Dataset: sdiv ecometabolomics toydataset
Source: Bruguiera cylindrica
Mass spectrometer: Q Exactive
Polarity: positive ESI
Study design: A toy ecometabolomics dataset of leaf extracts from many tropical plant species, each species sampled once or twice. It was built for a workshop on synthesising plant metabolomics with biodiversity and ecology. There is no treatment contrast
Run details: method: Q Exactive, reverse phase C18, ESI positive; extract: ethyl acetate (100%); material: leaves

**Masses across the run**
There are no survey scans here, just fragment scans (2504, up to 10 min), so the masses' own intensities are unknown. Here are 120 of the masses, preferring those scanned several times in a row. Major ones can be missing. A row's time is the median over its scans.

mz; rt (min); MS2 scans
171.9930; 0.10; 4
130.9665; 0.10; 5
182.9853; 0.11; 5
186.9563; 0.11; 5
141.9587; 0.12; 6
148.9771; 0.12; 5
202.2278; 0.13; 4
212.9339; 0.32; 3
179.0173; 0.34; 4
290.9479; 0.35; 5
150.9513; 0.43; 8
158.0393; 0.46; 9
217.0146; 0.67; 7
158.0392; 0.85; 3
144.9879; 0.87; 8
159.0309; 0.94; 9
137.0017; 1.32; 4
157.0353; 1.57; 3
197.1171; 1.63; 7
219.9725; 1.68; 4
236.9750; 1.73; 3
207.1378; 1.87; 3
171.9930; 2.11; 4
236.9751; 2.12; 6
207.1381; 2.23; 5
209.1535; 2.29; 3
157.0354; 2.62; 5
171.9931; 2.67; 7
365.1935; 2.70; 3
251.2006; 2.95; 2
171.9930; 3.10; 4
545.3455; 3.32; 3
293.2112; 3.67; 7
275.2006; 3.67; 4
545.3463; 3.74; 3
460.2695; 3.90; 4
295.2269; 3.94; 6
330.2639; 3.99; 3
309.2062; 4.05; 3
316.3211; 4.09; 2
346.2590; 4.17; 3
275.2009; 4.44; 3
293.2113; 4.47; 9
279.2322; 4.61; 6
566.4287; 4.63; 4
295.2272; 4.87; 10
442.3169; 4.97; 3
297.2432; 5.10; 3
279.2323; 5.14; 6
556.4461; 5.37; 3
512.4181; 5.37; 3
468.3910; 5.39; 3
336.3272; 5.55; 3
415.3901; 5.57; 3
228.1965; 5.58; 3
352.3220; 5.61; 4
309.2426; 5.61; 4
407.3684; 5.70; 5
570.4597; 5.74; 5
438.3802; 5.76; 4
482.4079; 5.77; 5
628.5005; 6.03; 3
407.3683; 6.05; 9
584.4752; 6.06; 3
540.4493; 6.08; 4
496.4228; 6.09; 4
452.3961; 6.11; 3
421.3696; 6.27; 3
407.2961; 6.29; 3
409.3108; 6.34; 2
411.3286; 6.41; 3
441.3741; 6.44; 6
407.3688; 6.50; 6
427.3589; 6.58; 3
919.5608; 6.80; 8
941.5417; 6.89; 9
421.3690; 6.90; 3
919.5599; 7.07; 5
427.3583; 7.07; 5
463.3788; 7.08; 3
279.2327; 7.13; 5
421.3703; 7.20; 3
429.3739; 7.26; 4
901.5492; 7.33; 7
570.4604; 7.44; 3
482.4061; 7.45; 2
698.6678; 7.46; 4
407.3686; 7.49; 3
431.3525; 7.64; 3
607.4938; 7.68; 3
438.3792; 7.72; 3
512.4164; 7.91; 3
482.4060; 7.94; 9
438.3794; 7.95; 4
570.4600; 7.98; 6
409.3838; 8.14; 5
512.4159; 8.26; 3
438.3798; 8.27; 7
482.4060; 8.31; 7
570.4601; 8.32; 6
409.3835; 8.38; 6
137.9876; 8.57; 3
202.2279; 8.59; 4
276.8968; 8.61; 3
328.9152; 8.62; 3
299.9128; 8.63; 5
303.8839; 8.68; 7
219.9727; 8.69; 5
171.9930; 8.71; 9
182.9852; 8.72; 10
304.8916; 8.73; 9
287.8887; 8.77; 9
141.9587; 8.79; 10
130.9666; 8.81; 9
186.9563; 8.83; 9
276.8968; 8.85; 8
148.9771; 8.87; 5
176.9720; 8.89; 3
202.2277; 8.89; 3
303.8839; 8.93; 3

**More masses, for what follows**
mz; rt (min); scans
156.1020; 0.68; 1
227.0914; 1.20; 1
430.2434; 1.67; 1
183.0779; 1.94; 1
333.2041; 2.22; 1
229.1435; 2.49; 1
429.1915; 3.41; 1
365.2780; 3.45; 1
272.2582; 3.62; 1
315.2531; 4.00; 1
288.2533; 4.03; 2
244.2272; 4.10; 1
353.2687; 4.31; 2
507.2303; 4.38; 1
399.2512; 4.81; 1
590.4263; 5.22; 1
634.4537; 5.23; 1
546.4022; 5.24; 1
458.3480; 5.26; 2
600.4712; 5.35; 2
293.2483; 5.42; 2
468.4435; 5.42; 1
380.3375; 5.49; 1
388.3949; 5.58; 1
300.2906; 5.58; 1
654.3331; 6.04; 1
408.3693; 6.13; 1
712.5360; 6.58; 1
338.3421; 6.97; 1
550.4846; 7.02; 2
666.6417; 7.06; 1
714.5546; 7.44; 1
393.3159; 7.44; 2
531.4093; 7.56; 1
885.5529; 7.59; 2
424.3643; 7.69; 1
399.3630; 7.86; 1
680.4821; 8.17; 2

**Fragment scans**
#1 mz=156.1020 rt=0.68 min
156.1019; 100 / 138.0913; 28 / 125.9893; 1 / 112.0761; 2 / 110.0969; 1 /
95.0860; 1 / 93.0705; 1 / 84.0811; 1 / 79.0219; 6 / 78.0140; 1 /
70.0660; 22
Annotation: Tentatively 7-hydroxy-2,3,6,7,8,8a-hexahydro-1H-indolizin-5-one, O=C1CC(O)CC2CCCN12 (C8H13NO2, [M+H]+). (p = 0.59).
Fragment ions: 70.0660 = C4H8N+ (loss of C4H6O2) | 95.0860 = C7H11+ (loss of CH3NO2) | 112.0761 = C6H10NO+ (loss of C2H4O) | 138.0913 = C8H12NO+ (loss of H2O) | 156.1019 = C8H14NO2+ (precursor)
Candidates for C8H13NO2 [M+H]+, with the chance of each: 59% 7-hydroxy-2,3,6,7,8,8a-hexahydro-1H-indolizin-5-one, O=C1CC(O)CC2CCCN12 | 3% 2-hydroxy-2,5,6,7,8,8a-hexahydro-1H-indolizin-3-one, O=C1C(O)CC2CCCCN12 | 38% not listed

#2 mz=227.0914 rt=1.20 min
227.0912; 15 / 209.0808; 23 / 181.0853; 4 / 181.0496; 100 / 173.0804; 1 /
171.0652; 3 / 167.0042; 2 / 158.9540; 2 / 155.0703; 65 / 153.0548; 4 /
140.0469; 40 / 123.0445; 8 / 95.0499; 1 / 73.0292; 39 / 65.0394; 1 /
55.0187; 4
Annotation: Likely COc1cc(C(=O)CCO)cc(OC)c1O (C11H14O5, [M+H]+). (p = 0.73). Class: Organooxygen compounds.
Fragment ions: 55.0187 = C3H3O+ (loss of C8H12O4) | 73.0292 = C3H5O2+ (loss of C8H10O3) | 123.0445 = C7H7O2+ (loss of C4H8O3) | 140.0469 = C7H8O3+• | 155.0703 = C8H11O3+ (piece *c1cc(OC)c(O)c(OC)c1) | 181.0496 = C9H9O4+ (loss of C2H6O) | 209.0808 = C11H13O4+ (loss of H2O) | 227.0912 = C11H15O5+ (precursor)
Candidates for C11H14O5 [M+H]+, with the chance of each: 73% COc1cc(C(=O)CCO)cc(OC)c1O | 27% not listed

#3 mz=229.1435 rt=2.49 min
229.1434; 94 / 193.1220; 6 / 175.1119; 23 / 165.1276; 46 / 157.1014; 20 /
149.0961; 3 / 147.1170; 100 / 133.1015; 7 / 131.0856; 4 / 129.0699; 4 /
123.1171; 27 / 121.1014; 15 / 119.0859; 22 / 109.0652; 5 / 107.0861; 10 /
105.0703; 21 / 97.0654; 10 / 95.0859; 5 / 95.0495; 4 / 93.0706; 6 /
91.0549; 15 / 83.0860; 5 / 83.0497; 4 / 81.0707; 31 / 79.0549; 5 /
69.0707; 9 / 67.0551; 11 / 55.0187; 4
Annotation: FA 12:2;O2, C12H20O4, [M+H]+ (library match). Compound class: fatty acid.
Fragment ions: 55.0187 = C3H3O+ (loss of C9H18O3) | 67.0551 = C5H7+ (loss of C7H14O4) | 69.0707 = C5H9+ (loss of C7H12O4) | 79.0549 = C6H7+ (loss of C6H14O4) | 81.0707 = C6H9+ (loss of C6H12O4) | 83.0497 = C5H7O+ (loss of C7H14O3) | 83.0860 = C6H11+ (loss of C6H10O4) | 91.0549 = C7H7+ | 93.0706 = C7H9+ (loss of C5H12O4) | 95.0495 = C6H7O+ (loss of C6H14O3) | 95.0859 = C7H11+ (loss of C5H10O4) | 97.0654 = C6H9O+ (loss of C6H12O3) | 105.0703 = C8H9+ | 107.0861 = C8H11+ (loss of C4H10O4) | 109.0652 = C7H9O+ (loss of C5H12O3) | 119.0859 = C9H11+ | 123.1171 = C9H15+ (loss of C3H6O4) | 129.0699 = C10H9+ | 133.1015 = C10H13+ | 147.1170 = C11H15+ | 157.1014 = C12H13+ | 165.1276 = C11H17O+ (loss of CH2O2 + H2O) | 175.1119 = C12H15O+ (loss of 3 H2O) | 193.1220 = C12H17O2+ (loss of 2 H2O) | 229.1434 = C12H21O4+ (precursor)

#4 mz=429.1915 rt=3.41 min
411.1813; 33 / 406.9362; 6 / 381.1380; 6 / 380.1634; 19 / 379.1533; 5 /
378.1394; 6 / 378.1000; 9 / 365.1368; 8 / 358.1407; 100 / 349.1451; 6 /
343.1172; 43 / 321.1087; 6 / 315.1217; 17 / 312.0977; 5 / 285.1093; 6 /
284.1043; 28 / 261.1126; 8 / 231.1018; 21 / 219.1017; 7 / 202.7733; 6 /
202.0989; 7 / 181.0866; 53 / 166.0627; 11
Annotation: Tentatively epiyangambin, COc1cc(C2OCC3C(c4cc(OC)c(OC)c(OC)c4)OCC23)cc(OC)c1OC (C24H30O8, [M+H-H2O]+). (p = 0.56).
Fragment ions: 166.0627 = C9H10O3+• | 181.0866 = C10H13O3+ | 219.1017 = C13H15O3+ | 231.1018 = C14H15O3+ (loss of C10H14O4) | 261.1126 = C15H17O4+ (loss of C9H12O3) | 284.1043 = C17H16O4+• | 343.1172 = C19H19O6+ (loss of C5H10O) | 349.1451 = C22H21O4+ | 358.1407 = C20H22O6+• | 380.1634 = C23H24O5+• | 411.1813 = C24H27O6+ (loss of H2O)
Candidates for C24H30O8 [M+H-H2O]+, with the chance of each: 56% epiyangambin, COc1cc(C2OCC3C(c4cc(OC)c(OC)c(OC)c4)OCC23)cc(OC)c1OC | 44% not listed

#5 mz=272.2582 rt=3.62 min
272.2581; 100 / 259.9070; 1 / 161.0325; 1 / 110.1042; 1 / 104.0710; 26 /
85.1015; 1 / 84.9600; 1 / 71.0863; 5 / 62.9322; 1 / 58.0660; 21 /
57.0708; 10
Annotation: Likely 2-(Dodecyldimethylammonio)acetate, CCCCCCCCCCCC[N+](C)(C)CC(=O)[O-] or a close isomer (C16H33NO2, [M+H]+). (p = 0.82). Class: Carboxylic acids and derivatives.
Fragment ions: 57.0708 = C4H9+ | 58.0660 = C3H8N+ | 71.0863 = C5H11+ | 85.1015 = C6H13+ (loss of C10H21NO2) | 104.0710 = C4H10NO2+ (loss of C12H24) | 272.2581 = C16H34NO2+ (precursor)

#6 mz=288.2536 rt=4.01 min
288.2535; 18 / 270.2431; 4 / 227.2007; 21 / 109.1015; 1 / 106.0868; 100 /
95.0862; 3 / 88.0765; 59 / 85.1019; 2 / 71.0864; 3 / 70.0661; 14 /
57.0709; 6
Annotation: Putatively Lauryl diethanolamide (C16H33NO3, [M+H]+): CCCCCCCCCCCC(=O)N(CCO)CCO Chain, branch and double-bond positions are not determined. Belongs to Fatty Acyls.
Fragment ions: 57.0709 = C4H9+ | 70.0661 = C4H8N+ | 71.0864 = C5H11+ | 85.1019 = C6H13+ | 88.0765 = C4H10NO+ | 95.0862 = C7H11+ | 106.0868 = C4H12NO2+ (loss of C12H22O) | 109.1015 = C8H13+ | 227.2007 = C14H27O2+ (loss of C2H7NO) | 270.2431 = C16H32NO2+ (loss of H2O) | 288.2535 = C16H34NO3+ (precursor)

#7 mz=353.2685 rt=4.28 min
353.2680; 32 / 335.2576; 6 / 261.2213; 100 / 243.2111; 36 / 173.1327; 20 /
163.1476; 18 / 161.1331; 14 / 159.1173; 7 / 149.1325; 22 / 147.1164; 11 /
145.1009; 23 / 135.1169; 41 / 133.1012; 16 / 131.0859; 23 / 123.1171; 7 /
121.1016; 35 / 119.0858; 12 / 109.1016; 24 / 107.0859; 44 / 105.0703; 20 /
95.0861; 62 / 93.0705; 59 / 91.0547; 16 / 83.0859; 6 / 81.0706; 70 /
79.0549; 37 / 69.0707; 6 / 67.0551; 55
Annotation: A weak lead: MG 18:3, C21H36O4, [M+H]+. (p = 0.51).
Fragment ions: 67.0551 = C5H7+ | 69.0707 = C5H9+ | 79.0549 = C6H7+ | 81.0706 = C6H9+ | 83.0859 = C6H11+ | 91.0547 = C7H7+ | 93.0705 = C7H9+ | 95.0861 = C7H11+ | 105.0703 = C8H9+ | 107.0859 = C8H11+ | 109.1016 = C8H13+ | 119.0858 = C9H11+ | 123.1171 = C9H15+ | 131.0859 = C10H11+ | 133.1012 = C10H13+ | 135.1169 = C10H15+ | 145.1009 = C11H13+ | 149.1325 = C11H17+ | 159.1173 = C12H15+ | 161.1331 = C12H17+ (loss of C9H20O4) | 173.1327 = C13H17+ | 243.2111 = C18H27+ | 261.2213 = C18H29O+ (loss of C3H8O3) | 335.2576 = C21H35O3+ (loss of H2O) | 353.2680 = C21H37O4+ (precursor)

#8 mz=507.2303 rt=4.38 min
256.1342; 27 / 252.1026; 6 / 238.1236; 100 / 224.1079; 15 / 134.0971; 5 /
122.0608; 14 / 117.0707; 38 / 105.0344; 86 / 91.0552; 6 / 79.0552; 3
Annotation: Asperphenamate, C32H30N2O4, [M+H]+, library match (level 2). SMILES c1ccc(C(=O)NC(COC(=O)C(Cc2ccccc2)NC(=O)c2ccccc2)Cc2ccccc2)cc1. Compound class: Organic acids and derivatives > Carboxylic acids and derivatives.
Fragment ions: 79.0552 = C6H7+ (piece *c1ccccc1) | 91.0552 = C7H7+ benzyl/tropylium | 105.0344 = C7H5O+ benzoyl | 117.0707 = C9H9+ | 122.0608 = C7H8NO+ (piece *NC(=O)c1ccccc1) | 134.0971 = C9H12N+ | 224.1079 = C15H14NO+ (piece *C(Cc1ccccc1)NC(=O)c1ccccc1) | 238.1236 = C16H16NO+ (piece *CC(Cc1ccccc1)NC(=O)c1ccccc1) | 252.1026 = C16H14NO2+ | 256.1342 = C16H18NO2+

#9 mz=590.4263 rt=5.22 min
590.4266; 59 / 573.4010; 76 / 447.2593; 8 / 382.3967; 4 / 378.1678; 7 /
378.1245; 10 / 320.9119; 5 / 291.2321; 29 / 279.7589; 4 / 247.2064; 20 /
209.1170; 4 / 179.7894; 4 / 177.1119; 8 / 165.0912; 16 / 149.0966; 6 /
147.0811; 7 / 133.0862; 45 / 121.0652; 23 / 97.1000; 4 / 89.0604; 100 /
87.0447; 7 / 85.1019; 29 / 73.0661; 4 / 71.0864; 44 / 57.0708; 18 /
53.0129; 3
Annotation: Tentatively CCCCCCCCCc1ccc(OCCOCCOCCOCCOCCOCCOCCOCCO)cc1 or a related isomer (C31H56O9, [M+NH4]+). (p = 0.52). Class: Phenol ethers.
Fragment ions: 57.0708 = C4H9+ | 71.0864 = C5H11+ | 85.1019 = C6H13+ | 87.0447 = C4H7O2+ | 121.0652 = C8H9O+ | 147.0811 = C10H11O+ | 149.0966 = C10H13O+ | 165.0912 = C10H13O2+ | 209.1170 = C12H17O3+ | 247.2064 = C17H27O+ | 291.2321 = C19H31O2+ | 447.2593 = C22H39O9+ (loss of C9H21N) | 573.4010 = C31H57O9+ (loss of NH3) | 590.4266 = C31H60NO9+ (precursor)
Candidates for C31H56O9 [M+NH4]+, with the chance of each: 42% CCCCCCCCCc1ccc(OCCOCCOCCOCCOCCOCCOCCOCCO)cc1 | 7% CCCCCCC(C)(C)c1ccc(OCCOCCOCCOCCOCCOCCOCCOCCO)cc1 | 3% CCC(C)CCC(CC)c1ccc(OCCOCCOCCOCCOCCOCCOCCOCCO)cc1 | 48% not listed

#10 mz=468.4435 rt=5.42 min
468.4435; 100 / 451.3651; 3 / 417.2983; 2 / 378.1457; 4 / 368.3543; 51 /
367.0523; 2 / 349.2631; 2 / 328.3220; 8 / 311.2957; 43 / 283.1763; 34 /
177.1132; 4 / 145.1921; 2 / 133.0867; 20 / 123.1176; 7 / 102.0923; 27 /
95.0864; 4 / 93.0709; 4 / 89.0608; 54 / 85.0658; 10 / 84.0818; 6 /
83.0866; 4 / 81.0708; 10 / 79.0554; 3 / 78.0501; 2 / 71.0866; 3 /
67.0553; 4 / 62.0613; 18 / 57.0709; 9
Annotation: Tentatively CCCCCCCCCCCCCCCCCC(=O)OCCN1C(C)(C)CC(O)CC1(C)C or a related isomer (C29H57NO3, [M+H]+). (p = 0.51). Class: Fatty Acyls.
Fragment ions: 57.0709 = C4H9+ | 62.0613 = C2H8NO+ | 67.0553 = C5H7+ | 71.0866 = C5H11+ | 79.0554 = C6H7+ | 81.0708 = C6H9+ | 83.0866 = C6H11+ | 84.0818 = C5H10N+ | 85.0658 = C5H9O+ | 93.0709 = C7H9+ | 95.0864 = C7H11+ | 102.0923 = C5H12NO+ | 123.1176 = C9H15+ | 311.2957 = C20H39O2+ (loss of C9H19NO) | 328.3220 = C20H42NO2+ (loss of C9H16O) | 368.3543 = C23H46NO2+ (loss of C6H12O) | 468.4435 = C29H58NO3+ (precursor)
Candidates for C29H57NO3 [M+H]+, with the chance of each: 39% CCCCCCCCCCCCCCCCCC(=O)OCCN1C(C)(C)CC(O)CC1(C)C | 61% not listed

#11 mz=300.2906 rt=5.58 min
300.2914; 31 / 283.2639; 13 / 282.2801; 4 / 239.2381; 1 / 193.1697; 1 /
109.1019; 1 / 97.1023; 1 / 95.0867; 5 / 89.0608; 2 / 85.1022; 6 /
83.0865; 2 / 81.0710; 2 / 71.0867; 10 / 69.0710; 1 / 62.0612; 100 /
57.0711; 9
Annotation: Palmitoylethanolamide, C18H37NO2, [M+H]+, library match (level 2). SMILES CCCCCCCCCCCCCCCC(=O)NCCO Shorthand NAE 16:0. Chain isomers are possible. Belongs to Organic acids and derivatives > Carboximidic acids and derivatives.
Fragment ions: 62.0612 = C2H8NO+ | 69.0710 = C5H9+ | 71.0867 = C5H11+ | 81.0710 = C6H9+ | 83.0865 = C6H11+ | 85.1022 = C6H13+ | 95.0867 = C7H11+ | 97.1023 = C7H13+ | 109.1019 = C8H13+ | 282.2801 = C18H36NO+ (loss of H2O) | 283.2639 = C18H35O2+ (loss of NH3) | 300.2914 = C18H38NO2+ (precursor)

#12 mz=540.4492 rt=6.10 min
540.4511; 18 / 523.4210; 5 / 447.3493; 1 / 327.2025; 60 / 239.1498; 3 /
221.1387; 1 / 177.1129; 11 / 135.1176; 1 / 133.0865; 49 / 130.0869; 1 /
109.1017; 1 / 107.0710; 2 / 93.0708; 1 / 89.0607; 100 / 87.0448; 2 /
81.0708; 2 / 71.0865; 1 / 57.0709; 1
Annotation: Tentatively CCCCCCCCCCCCCCOCCOCCOCCOCCOCCOCCOCCO or a related isomer (C28H58O8, [M+NH4]+). (p = 0.61). Class: Organooxygen compounds.
Fragment ions: 327.2025 = C14H31O8+ | 523.4210 = C28H59O8+ (loss of NH3) | 540.4511 = C28H62NO8+ (precursor)

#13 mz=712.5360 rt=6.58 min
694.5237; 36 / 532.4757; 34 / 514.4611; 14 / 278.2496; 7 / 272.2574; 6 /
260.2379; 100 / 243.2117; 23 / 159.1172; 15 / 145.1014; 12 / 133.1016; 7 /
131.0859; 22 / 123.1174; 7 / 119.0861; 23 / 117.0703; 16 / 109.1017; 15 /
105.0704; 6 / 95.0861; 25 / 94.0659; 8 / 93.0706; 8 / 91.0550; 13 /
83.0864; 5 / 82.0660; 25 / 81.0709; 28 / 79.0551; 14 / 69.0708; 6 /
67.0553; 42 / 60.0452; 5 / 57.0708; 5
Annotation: A weak lead: HexCer 34:3;O3, C40H73NO9, [M+H]+. (p = 0.66).
Fragment ions: 57.0708 = C4H9+ | 60.0452 = C2H6NO+ | 67.0553 = C5H7+ | 69.0708 = C5H9+ | 79.0551 = C6H7+ | 81.0709 = C6H9+ | 82.0660 = C5H8N+ | 83.0864 = C6H11+ | 91.0550 = C7H7+ | 93.0706 = C7H9+ | 94.0659 = C6H8N+ | 95.0861 = C7H11+ | 105.0704 = C8H9+ | 109.1017 = C8H13+ | 117.0703 = C9H9+ | 119.0861 = C9H11+ | 123.1174 = C9H15+ | 131.0859 = C10H11+ | 133.1016 = C10H13+ | 145.1014 = C11H13+ | 159.1172 = C12H15+ | 243.2117 = C18H27+ | 260.2379 = C18H30N+ | 278.2496 = C18H32NO+ | 532.4757 = C34H62NO3+ (loss of C6H12O6)

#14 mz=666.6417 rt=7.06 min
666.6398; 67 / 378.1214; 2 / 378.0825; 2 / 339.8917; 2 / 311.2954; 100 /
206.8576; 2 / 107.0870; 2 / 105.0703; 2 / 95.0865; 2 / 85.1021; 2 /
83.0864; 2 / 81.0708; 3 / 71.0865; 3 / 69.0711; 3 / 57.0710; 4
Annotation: Tentatively dimethylbis[2-(octadecanoyloxy)ethyl]azanium, CCCCCCCCCCCCCCCCCC(=O)OCC[N+](C)(C)CCOC(=O)CCCCCCCCCCCCCCCCC or a related isomer (C42H84NO4, [M]+). (p = 0.58). Class: Fatty Acyls.
Fragment ions: 57.0710 = C4H9+ | 311.2954 = C20H39O2+ | 666.6398 = C42H84NO4+ (precursor)

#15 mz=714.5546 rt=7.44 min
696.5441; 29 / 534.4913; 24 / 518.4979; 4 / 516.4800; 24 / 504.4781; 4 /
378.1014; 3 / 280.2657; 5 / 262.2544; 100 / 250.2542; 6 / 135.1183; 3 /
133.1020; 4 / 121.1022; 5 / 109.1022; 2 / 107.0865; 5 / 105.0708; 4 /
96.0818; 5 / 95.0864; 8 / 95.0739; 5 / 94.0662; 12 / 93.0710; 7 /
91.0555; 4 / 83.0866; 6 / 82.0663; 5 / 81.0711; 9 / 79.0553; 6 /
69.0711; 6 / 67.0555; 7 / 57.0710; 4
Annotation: A weak lead: HexCer 34:2;O3, C40H75NO9, [M+H]+. (p = 0.61).
Fragment ions: 69.0711 = C5H9+ | 79.0553 = C6H7+ | 81.0711 = C6H9+ | 82.0663 = C5H8N+ | 83.0866 = C6H11+ | 91.0555 = C7H7+ | 93.0710 = C7H9+ | 94.0662 = C6H8N+ | 95.0864 = C7H11+ | 96.0818 = C6H10N+ | 105.0708 = C8H9+ | 107.0865 = C8H11+ | 250.2542 = C17H32N+ | 262.2544 = C18H32N+ | 280.2657 = C18H34NO+ | 516.4800 = C34H62NO2+ (loss of C6H14O7) | 534.4913 = C34H64NO3+ (loss of C6H12O6) | 696.5441 = C40H74NO8+ (loss of H2O)

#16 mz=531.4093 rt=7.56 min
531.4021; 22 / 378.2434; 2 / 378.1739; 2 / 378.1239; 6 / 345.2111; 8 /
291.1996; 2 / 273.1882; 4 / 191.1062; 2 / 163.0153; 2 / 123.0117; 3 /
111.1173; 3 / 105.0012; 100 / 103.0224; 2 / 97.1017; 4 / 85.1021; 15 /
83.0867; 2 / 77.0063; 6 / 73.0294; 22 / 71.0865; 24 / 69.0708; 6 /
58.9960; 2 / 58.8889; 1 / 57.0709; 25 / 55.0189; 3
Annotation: Likely CCCCCCCCCCCCOC(=O)CCSCCC(=O)OCCCCCCC(O)CCCCC or a close isomer (C30H58O5S, [M+H]+). (p = 0.87). Class: Carboxylic acids and derivatives.
Fragment ions: 57.0709 = C4H9+ | 69.0708 = C5H9+ | 71.0865 = C5H11+ | 73.0294 = C3H5O2+ | 77.0063 = C2H5OS+ | 85.1021 = C6H13+ | 105.0012 = C3H5O2S+ | 345.2111 = C18H33O4S+ (loss of C12H26O)

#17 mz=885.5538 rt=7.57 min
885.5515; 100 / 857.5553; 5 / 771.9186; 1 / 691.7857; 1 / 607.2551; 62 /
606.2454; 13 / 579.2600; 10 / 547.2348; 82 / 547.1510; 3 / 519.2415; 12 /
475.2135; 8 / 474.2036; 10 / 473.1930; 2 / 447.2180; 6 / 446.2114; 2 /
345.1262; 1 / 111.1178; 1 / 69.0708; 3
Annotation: Tentatively Pheophytin-b, C=Cc1c(C)c2cc3nc(c4c5[nH]c(cc6nc(cc1[nH]2)C(C=O)=C6CC)c(C)c5C(=O)C4C(=O)OC)C(CCC(=O)OCC=C(C)CCCC(C)CCCC(C)CCCC(C)C)C3C or a related isomer (C55H72N4O6, [M+H]+). (p = 0.65). Class: Tetrapyrroles and derivatives.
Fragment ions: 474.2036 = C27H28N3O5+ | 519.2415 = C32H31N4O3+ | 547.2348 = C33H31N4O4+ | 579.2600 = C34H35N4O5+ | 607.2551 = C35H35N4O6+ | 885.5515 = C55H73N4O6+ (precursor)

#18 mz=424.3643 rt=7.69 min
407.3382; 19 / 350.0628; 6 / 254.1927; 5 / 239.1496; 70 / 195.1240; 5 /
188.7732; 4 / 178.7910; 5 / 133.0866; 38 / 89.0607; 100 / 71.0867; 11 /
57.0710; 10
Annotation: Likely Laureth-5, CCCCCCCCCCCCOCCOCCOCCOCCOCCO or a close isomer (C22H46O6, [M+NH4]+). (p = 0.75). Class: Organooxygen compounds.
Fragment ions: 57.0710 = C4H9+ | 71.0867 = C5H11+ | 195.1240 = C8H19O5+ | 239.1496 = C10H23O6+ (loss of C12H27N) | 407.3382 = C22H47O6+ (loss of NH3)
Candidates for C22H46O6 [M+NH4]+, with the chance of each: 28% Laureth-5, CCCCCCCCCCCCOCCOCCOCCOCCOCCO | 17% CCCCCCCCCCC(C)OCCOCCOCCOCCOCCO | 9% CCCCCCCCCC(CC)OCCOCCOCCOCCOCCO | 4% CCCCCCCC(CCCC)OCCOCCOCCOCCOCCO | 42% not listed

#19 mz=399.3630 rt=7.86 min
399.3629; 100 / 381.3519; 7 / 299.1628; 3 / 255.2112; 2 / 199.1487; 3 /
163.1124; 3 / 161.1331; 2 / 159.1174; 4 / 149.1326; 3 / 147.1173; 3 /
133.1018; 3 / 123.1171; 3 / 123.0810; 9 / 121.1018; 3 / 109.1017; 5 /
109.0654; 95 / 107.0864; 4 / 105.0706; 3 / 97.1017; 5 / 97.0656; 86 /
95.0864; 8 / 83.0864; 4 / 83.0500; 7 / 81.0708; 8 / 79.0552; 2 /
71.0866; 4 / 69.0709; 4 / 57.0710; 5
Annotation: Tentatively campest-4-en-3-one, CC(C)C(C)CCC(C)C1CCC2C3CCC4=CC(=O)CCC4(C)C3CCC12C (C28H46O, [M+H]+). (p = 0.70). Class: Steroids and steroid derivatives.
Fragment ions: 57.0710 = C4H9+ | 71.0866 = C5H11+ | 81.0708 = C6H9+ | 83.0500 = C5H7O+ | 95.0864 = C7H11+ | 97.0656 = C6H9O+ | 97.1017 = C7H13+ | 107.0864 = C8H11+ | 109.0654 = C7H9O+ | 109.1017 = C8H13+ | 123.0810 = C8H11O+ | 381.3519 = C28H45+ (loss of H2O) | 399.3629 = C28H47O+ (precursor)
Candidates for C28H46O [M+H]+, with the chance of each: 70% campest-4-en-3-one, CC(C)C(C)CCC(C)C1CCC2C3CCC4=CC(=O)CCC4(C)C3CCC12C | 3% CCC(C)CCCC(C)C1CCC2C3CCC4=CC(=O)CCC4(C)C3CCC12C | 27% not listed

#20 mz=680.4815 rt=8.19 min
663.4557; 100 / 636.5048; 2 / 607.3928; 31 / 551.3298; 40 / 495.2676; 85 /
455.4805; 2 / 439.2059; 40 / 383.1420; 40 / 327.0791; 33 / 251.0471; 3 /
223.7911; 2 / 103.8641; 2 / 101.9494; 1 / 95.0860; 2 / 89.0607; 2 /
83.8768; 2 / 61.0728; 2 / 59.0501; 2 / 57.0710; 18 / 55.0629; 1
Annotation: Likely Tris(2,4-di-tert-butylphenyl)phosphate, CC(C)(C)c1ccc(OP(=O)(Oc2ccc(C(C)(C)C)cc2C(C)(C)C)Oc2ccc(C(C)(C)C)cc2C(C)(C)C)c(C(C)(C)C)c1 (C42H63O4P, [M+NH4]+). (p = 0.83). Class: Organic phosphoric acids and derivatives.
Fragment ions: 57.0710 = C4H9+ (piece *C(C)(C)C) | 327.0791 = C18H16O4P+ | 383.1420 = C22H24O4P+ | 439.2059 = C26H32O4P+ | 495.2676 = C30H40O4P+ (loss of C12H27N) | 551.3298 = C34H48O4P+ (loss of C8H19N) | 607.3928 = C38H56O4P+ (loss of C4H11N) | 663.4557 = C42H64O4P+ (loss of NH3)
Candidates for C42H63O4P [M+NH4]+, with the chance of each: 83% Tris(2,4-di-tert-butylphenyl)phosphate, CC(C)(C)c1ccc(OP(=O)(Oc2ccc(C(C)(C)C)cc2C(C)(C)C)Oc2ccc(C(C)(C)C)cc2C(C)(C)C)c(C(C)(C)C)c1 | 17% not listed

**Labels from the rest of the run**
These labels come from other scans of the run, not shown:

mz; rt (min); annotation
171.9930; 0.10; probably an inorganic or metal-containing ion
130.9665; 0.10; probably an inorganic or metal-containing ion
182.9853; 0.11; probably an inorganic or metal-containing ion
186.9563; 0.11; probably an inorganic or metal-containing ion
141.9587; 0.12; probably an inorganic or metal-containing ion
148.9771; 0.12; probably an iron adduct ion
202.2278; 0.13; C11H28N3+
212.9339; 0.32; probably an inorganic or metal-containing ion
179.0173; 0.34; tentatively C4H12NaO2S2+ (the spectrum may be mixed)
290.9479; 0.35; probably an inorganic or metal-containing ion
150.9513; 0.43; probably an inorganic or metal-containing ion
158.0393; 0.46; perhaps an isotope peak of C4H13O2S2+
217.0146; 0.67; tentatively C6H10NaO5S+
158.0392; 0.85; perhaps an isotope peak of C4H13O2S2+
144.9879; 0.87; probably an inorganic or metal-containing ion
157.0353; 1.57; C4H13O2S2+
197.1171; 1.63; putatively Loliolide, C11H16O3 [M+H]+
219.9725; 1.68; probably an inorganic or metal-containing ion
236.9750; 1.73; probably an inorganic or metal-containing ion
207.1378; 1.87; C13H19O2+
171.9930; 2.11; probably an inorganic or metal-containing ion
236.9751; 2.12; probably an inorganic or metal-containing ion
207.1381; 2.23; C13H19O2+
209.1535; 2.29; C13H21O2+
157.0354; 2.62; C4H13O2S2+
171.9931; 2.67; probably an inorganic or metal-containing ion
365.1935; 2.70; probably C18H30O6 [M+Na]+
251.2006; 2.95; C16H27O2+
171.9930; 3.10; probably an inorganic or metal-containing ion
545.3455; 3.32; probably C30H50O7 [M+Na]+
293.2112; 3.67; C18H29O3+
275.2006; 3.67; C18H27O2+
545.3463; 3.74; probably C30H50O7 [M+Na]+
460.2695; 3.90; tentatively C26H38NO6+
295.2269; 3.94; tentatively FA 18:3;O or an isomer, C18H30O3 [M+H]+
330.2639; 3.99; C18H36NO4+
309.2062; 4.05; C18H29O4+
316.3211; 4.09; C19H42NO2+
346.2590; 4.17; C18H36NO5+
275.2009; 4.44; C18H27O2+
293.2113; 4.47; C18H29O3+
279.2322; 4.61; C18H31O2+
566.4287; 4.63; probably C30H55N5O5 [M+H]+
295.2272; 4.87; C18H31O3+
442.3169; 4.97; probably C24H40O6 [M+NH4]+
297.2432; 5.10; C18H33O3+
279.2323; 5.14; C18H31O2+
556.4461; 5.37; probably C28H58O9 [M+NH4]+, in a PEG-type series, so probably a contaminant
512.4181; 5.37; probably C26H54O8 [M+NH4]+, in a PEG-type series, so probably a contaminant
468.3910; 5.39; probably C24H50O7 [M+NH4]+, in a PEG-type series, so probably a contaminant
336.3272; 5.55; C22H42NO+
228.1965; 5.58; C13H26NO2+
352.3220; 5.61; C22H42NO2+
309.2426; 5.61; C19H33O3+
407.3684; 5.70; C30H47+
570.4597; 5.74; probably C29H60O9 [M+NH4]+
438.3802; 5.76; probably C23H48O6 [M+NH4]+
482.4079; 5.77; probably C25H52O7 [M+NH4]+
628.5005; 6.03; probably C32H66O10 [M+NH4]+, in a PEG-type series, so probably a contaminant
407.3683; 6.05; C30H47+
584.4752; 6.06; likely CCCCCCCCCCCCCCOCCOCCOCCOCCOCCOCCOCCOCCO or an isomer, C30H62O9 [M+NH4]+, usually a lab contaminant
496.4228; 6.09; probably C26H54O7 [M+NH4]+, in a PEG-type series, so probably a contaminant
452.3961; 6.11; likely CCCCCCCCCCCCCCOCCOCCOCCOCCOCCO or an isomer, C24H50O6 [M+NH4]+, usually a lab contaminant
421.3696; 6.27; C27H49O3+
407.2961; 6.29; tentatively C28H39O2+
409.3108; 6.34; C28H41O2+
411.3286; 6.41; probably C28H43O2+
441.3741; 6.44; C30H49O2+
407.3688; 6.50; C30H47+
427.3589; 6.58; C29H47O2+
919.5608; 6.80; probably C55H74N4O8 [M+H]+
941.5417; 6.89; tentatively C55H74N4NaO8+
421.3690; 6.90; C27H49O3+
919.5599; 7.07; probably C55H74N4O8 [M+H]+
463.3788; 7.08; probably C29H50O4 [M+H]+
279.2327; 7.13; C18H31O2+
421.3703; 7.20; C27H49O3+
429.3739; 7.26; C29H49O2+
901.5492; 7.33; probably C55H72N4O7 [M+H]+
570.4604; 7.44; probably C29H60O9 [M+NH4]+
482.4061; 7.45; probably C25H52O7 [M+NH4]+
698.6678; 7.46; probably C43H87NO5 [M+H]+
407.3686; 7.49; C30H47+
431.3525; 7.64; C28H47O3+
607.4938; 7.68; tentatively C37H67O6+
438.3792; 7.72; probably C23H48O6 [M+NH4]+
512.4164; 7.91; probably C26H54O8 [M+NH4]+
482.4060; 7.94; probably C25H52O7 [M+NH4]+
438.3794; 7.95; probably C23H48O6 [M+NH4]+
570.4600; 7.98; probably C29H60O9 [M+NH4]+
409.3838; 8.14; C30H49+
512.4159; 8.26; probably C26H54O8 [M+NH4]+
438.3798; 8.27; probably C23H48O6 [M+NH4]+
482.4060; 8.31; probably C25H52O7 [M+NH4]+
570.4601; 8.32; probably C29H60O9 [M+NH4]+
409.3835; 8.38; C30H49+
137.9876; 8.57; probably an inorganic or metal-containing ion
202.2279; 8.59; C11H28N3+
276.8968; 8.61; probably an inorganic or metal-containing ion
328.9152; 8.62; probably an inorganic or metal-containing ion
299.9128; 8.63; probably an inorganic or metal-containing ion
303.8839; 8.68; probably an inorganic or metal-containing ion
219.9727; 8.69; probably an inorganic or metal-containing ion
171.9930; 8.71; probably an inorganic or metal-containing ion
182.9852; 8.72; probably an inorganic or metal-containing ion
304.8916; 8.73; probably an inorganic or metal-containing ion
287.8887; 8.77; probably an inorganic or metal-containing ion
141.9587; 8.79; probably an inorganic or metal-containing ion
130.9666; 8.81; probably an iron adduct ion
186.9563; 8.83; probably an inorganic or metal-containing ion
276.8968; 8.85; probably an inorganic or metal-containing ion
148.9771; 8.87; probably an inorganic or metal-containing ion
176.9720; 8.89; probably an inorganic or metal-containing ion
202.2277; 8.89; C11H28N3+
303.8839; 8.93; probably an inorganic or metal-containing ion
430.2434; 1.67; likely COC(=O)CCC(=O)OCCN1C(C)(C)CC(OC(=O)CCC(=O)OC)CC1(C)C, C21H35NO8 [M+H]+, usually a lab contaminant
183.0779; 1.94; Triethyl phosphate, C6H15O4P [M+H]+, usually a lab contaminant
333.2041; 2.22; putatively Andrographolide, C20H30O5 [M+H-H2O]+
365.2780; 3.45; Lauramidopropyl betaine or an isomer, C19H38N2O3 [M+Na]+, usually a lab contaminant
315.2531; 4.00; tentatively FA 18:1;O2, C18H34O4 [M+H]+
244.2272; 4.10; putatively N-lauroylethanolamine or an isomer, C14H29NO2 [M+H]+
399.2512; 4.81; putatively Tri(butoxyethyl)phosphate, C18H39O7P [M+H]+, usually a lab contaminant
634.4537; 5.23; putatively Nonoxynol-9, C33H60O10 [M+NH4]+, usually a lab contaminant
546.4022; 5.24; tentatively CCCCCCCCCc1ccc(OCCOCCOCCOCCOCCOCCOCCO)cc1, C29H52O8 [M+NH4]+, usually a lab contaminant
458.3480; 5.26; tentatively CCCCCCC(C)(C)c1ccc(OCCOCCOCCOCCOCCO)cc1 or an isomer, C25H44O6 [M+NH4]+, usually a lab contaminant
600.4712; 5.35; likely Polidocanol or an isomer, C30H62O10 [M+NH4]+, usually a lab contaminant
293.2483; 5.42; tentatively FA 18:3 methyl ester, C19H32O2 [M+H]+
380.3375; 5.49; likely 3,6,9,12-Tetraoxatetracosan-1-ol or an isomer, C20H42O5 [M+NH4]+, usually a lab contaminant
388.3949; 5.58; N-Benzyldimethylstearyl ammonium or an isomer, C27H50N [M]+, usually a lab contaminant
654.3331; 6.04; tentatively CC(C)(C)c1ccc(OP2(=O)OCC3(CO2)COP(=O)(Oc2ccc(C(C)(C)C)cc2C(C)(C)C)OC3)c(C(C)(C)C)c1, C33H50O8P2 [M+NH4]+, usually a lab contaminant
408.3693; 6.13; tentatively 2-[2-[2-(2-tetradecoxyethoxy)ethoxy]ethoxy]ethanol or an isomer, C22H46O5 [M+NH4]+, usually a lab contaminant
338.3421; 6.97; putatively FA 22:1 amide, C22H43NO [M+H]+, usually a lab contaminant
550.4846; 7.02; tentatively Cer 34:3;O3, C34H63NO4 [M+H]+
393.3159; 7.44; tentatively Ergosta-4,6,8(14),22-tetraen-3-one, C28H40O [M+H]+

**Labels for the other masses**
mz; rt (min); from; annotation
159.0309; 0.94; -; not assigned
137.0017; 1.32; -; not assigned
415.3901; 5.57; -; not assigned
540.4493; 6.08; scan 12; tentatively CCCCCCCCCCCCCCOCCOCCOCCOCCOCCOCCOCCO or an isomer, C28H58O8 [M+NH4]+, usually a lab contaminant
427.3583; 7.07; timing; probably [M+H-2H2O]+ of the molecule that gives 463.3788 (C29H50O4)
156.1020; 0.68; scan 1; tentatively 7-hydroxy-2,3,6,7,8,8a-hexahydro-1H-indolizin-5-one, C8H13NO2 [M+H]+
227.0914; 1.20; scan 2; likely COc1cc(C(=O)CCO)cc(OC)c1O, C11H14O5 [M+H]+
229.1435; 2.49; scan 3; putatively FA 12:2;O2, C12H20O4 [M+H]+
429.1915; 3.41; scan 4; tentatively epiyangambin, C24H30O8 [M+H-H2O]+
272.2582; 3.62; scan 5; likely 2-(Dodecyldimethylammonio)acetate or an isomer, C16H33NO2 [M+H]+, usually a lab contaminant
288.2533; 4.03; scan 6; putatively Lauryl diethanolamide or an isomer, C16H33NO3 [M+H]+, usually a lab contaminant
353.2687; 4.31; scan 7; tentatively MG 18:3, C21H36O4 [M+H]+
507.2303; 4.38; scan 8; putatively Asperphenamate, C32H30N2O4 [M+H]+
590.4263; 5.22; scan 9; tentatively CCCCCCCCCc1ccc(OCCOCCOCCOCCOCCOCCOCCOCCO)cc1 or an isomer, C31H56O9 [M+NH4]+, usually a lab contaminant
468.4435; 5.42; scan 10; tentatively CCCCCCCCCCCCCCCCCC(=O)OCCN1C(C)(C)CC(O)CC1(C)C or an isomer, C29H57NO3 [M+H]+, usually a lab contaminant
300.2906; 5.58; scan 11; putatively Palmitoylethanolamide or an isomer, C18H37NO2 [M+H]+
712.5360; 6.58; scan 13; tentatively HexCer 34:3;O3, C40H73NO9 [M+H]+
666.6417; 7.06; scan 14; tentatively dimethylbis[2-(octadecanoyloxy)ethyl]azanium or an isomer, C42H84NO4 [M]+, usually a lab contaminant
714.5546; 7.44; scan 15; tentatively HexCer 34:2;O3, C40H75NO9 [M+H]+
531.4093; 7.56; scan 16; likely CCCCCCCCCCCCOC(=O)CCSCCC(=O)OCCCCCCC(O)CCCCC or an isomer, C30H58O5S [M+H]+, usually a lab contaminant
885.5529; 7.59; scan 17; tentatively Pheophytin-b or an isomer, C55H72N4O6 [M+H]+
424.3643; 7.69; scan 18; likely Laureth-5 or an isomer, C22H46O6 [M+NH4]+, usually a lab contaminant
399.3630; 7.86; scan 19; tentatively campest-4-en-3-one, C28H46O [M+H]+
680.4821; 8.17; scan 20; likely Tris(2,4-di-tert-butylphenyl)phosphate, C42H63O4P [M+NH4]+, usually a lab contaminant

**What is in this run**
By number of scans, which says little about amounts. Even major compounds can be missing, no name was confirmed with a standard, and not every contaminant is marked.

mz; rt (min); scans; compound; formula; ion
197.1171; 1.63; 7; putatively Loliolide; C11H16O3; [M+H]+
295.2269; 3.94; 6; tentatively FA 18:3;O or an isomer; C18H30O3; [M+H]+
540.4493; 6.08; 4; tentatively CCCCCCCCCCCCCCOCCOCCOCCOCCOCCOCCOCCO or an isomer, usually a lab contaminant; C28H58O8; [M+NH4]+
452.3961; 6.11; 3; likely CCCCCCCCCCCCCCOCCOCCOCCOCCOCCO or an isomer, usually a lab contaminant; C24H50O6; [M+NH4]+
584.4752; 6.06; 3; likely CCCCCCCCCCCCCCOCCOCCOCCOCCOCCOCCOCCOCCO or an isomer, usually a lab contaminant; C30H62O9; [M+NH4]+
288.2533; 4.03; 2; putatively Lauryl diethanolamide or an isomer, usually a lab contaminant; C16H33NO3; [M+H]+
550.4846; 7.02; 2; tentatively Cer 34:3;O3; C34H63NO4; [M+H]+
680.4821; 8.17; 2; likely Tris(2,4-di-tert-butylphenyl)phosphate, usually a lab contaminant; C42H63O4P; [M+NH4]+
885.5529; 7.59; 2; tentatively Pheophytin-b or an isomer; C55H72N4O6; [M+H]+
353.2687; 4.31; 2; tentatively MG 18:3; C21H36O4; [M+H]+
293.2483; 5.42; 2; tentatively FA 18:3 methyl ester; C19H32O2; [M+H]+
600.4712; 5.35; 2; likely Polidocanol or an isomer, usually a lab contaminant; C30H62O10; [M+NH4]+
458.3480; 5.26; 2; tentatively CCCCCCC(C)(C)c1ccc(OCCOCCOCCOCCOCCO)cc1 or an isomer, usually a lab contaminant; C25H44O6; [M+NH4]+
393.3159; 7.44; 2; tentatively Ergosta-4,6,8(14),22-tetraen-3-one; C28H40O; [M+H]+
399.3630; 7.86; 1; tentatively campest-4-en-3-one; C28H46O; [M+H]+
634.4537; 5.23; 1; putatively Nonoxynol-9, usually a lab contaminant; C33H60O10; [M+NH4]+
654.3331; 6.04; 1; tentatively CC(C)(C)c1ccc(OP2(=O)OCC3(CO2)COP(=O)(Oc2ccc(C(C)(C)C)cc2C(C)(C)C)OC3)c(C(C)(C)C)c1, usually a lab contaminant; C33H50O8P2; [M+NH4]+
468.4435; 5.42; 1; tentatively CCCCCCCCCCCCCCCCCC(=O)OCCN1C(C)(C)CC(O)CC1(C)C or an isomer, usually a lab contaminant; C29H57NO3; [M+H]+
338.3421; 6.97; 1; putatively FA 22:1 amide, usually a lab contaminant; C22H43NO; [M+H]+
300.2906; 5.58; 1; putatively Palmitoylethanolamide or an isomer; C18H37NO2; [M+H]+
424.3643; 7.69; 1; likely Laureth-5 or an isomer, usually a lab contaminant; C22H46O6; [M+NH4]+
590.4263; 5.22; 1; tentatively CCCCCCCCCc1ccc(OCCOCCOCCOCCOCCOCCOCCOCCO)cc1 or an isomer, usually a lab contaminant; C31H56O9; [M+NH4]+
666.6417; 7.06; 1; tentatively dimethylbis[2-(octadecanoyloxy)ethyl]azanium or an isomer, usually a lab contaminant; C42H84NO4; [M]+
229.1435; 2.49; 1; putatively FA 12:2;O2; C12H20O4; [M+H]+
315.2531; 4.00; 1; tentatively FA 18:1;O2; C18H34O4; [M+H]+
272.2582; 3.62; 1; likely 2-(Dodecyldimethylammonio)acetate or an isomer, usually a lab contaminant; C16H33NO2; [M+H]+
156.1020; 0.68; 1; tentatively 7-hydroxy-2,3,6,7,8,8a-hexahydro-1H-indolizin-5-one; C8H13NO2; [M+H]+
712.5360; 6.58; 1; tentatively HexCer 34:3;O3; C40H73NO9; [M+H]+
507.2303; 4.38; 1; putatively Asperphenamate; C32H30N2O4; [M+H]+
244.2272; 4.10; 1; putatively N-lauroylethanolamine or an isomer; C14H29NO2; [M+H]+
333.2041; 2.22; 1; putatively Andrographolide; C20H30O5; [M+H-H2O]+
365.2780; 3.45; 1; Lauramidopropyl betaine or an isomer, usually a lab contaminant; C19H38N2O3; [M+Na]+
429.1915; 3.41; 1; tentatively epiyangambin; C24H30O8; [M+H-H2O]+
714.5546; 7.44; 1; tentatively HexCer 34:2;O3; C40H75NO9; [M+H]+
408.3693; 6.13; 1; tentatively 2-[2-[2-(2-tetradecoxyethoxy)ethoxy]ethoxy]ethanol or an isomer, usually a lab contaminant; C22H46O5; [M+NH4]+
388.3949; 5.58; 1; N-Benzyldimethylstearyl ammonium or an isomer, usually a lab contaminant; C27H50N; [M]+
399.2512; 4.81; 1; putatively Tri(butoxyethyl)phosphate, usually a lab contaminant; C18H39O7P; [M+H]+
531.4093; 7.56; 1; likely CCCCCCCCCCCCOC(=O)CCSCCC(=O)OCCCCCCC(O)CCCCC or an isomer, usually a lab contaminant; C30H58O5S; [M+H]+
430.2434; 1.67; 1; likely COC(=O)CCC(=O)OCCN1C(C)(C)CC(OC(=O)CCC(=O)OC)CC1(C)C, usually a lab contaminant; C21H35NO8; [M+H]+
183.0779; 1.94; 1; Triethyl phosphate, usually a lab contaminant; C6H15O4P; [M+H]+
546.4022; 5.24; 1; tentatively CCCCCCCCCc1ccc(OCCOCCOCCOCCOCCOCCOCCO)cc1, usually a lab contaminant; C29H52O8; [M+NH4]+
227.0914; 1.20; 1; likely COc1cc(C(=O)CCO)cc(OC)c1O; C11H14O5; [M+H]+
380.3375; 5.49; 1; likely 3,6,9,12-Tetraoxatetracosan-1-ol or an isomer, usually a lab contaminant; C20H42O5; [M+NH4]+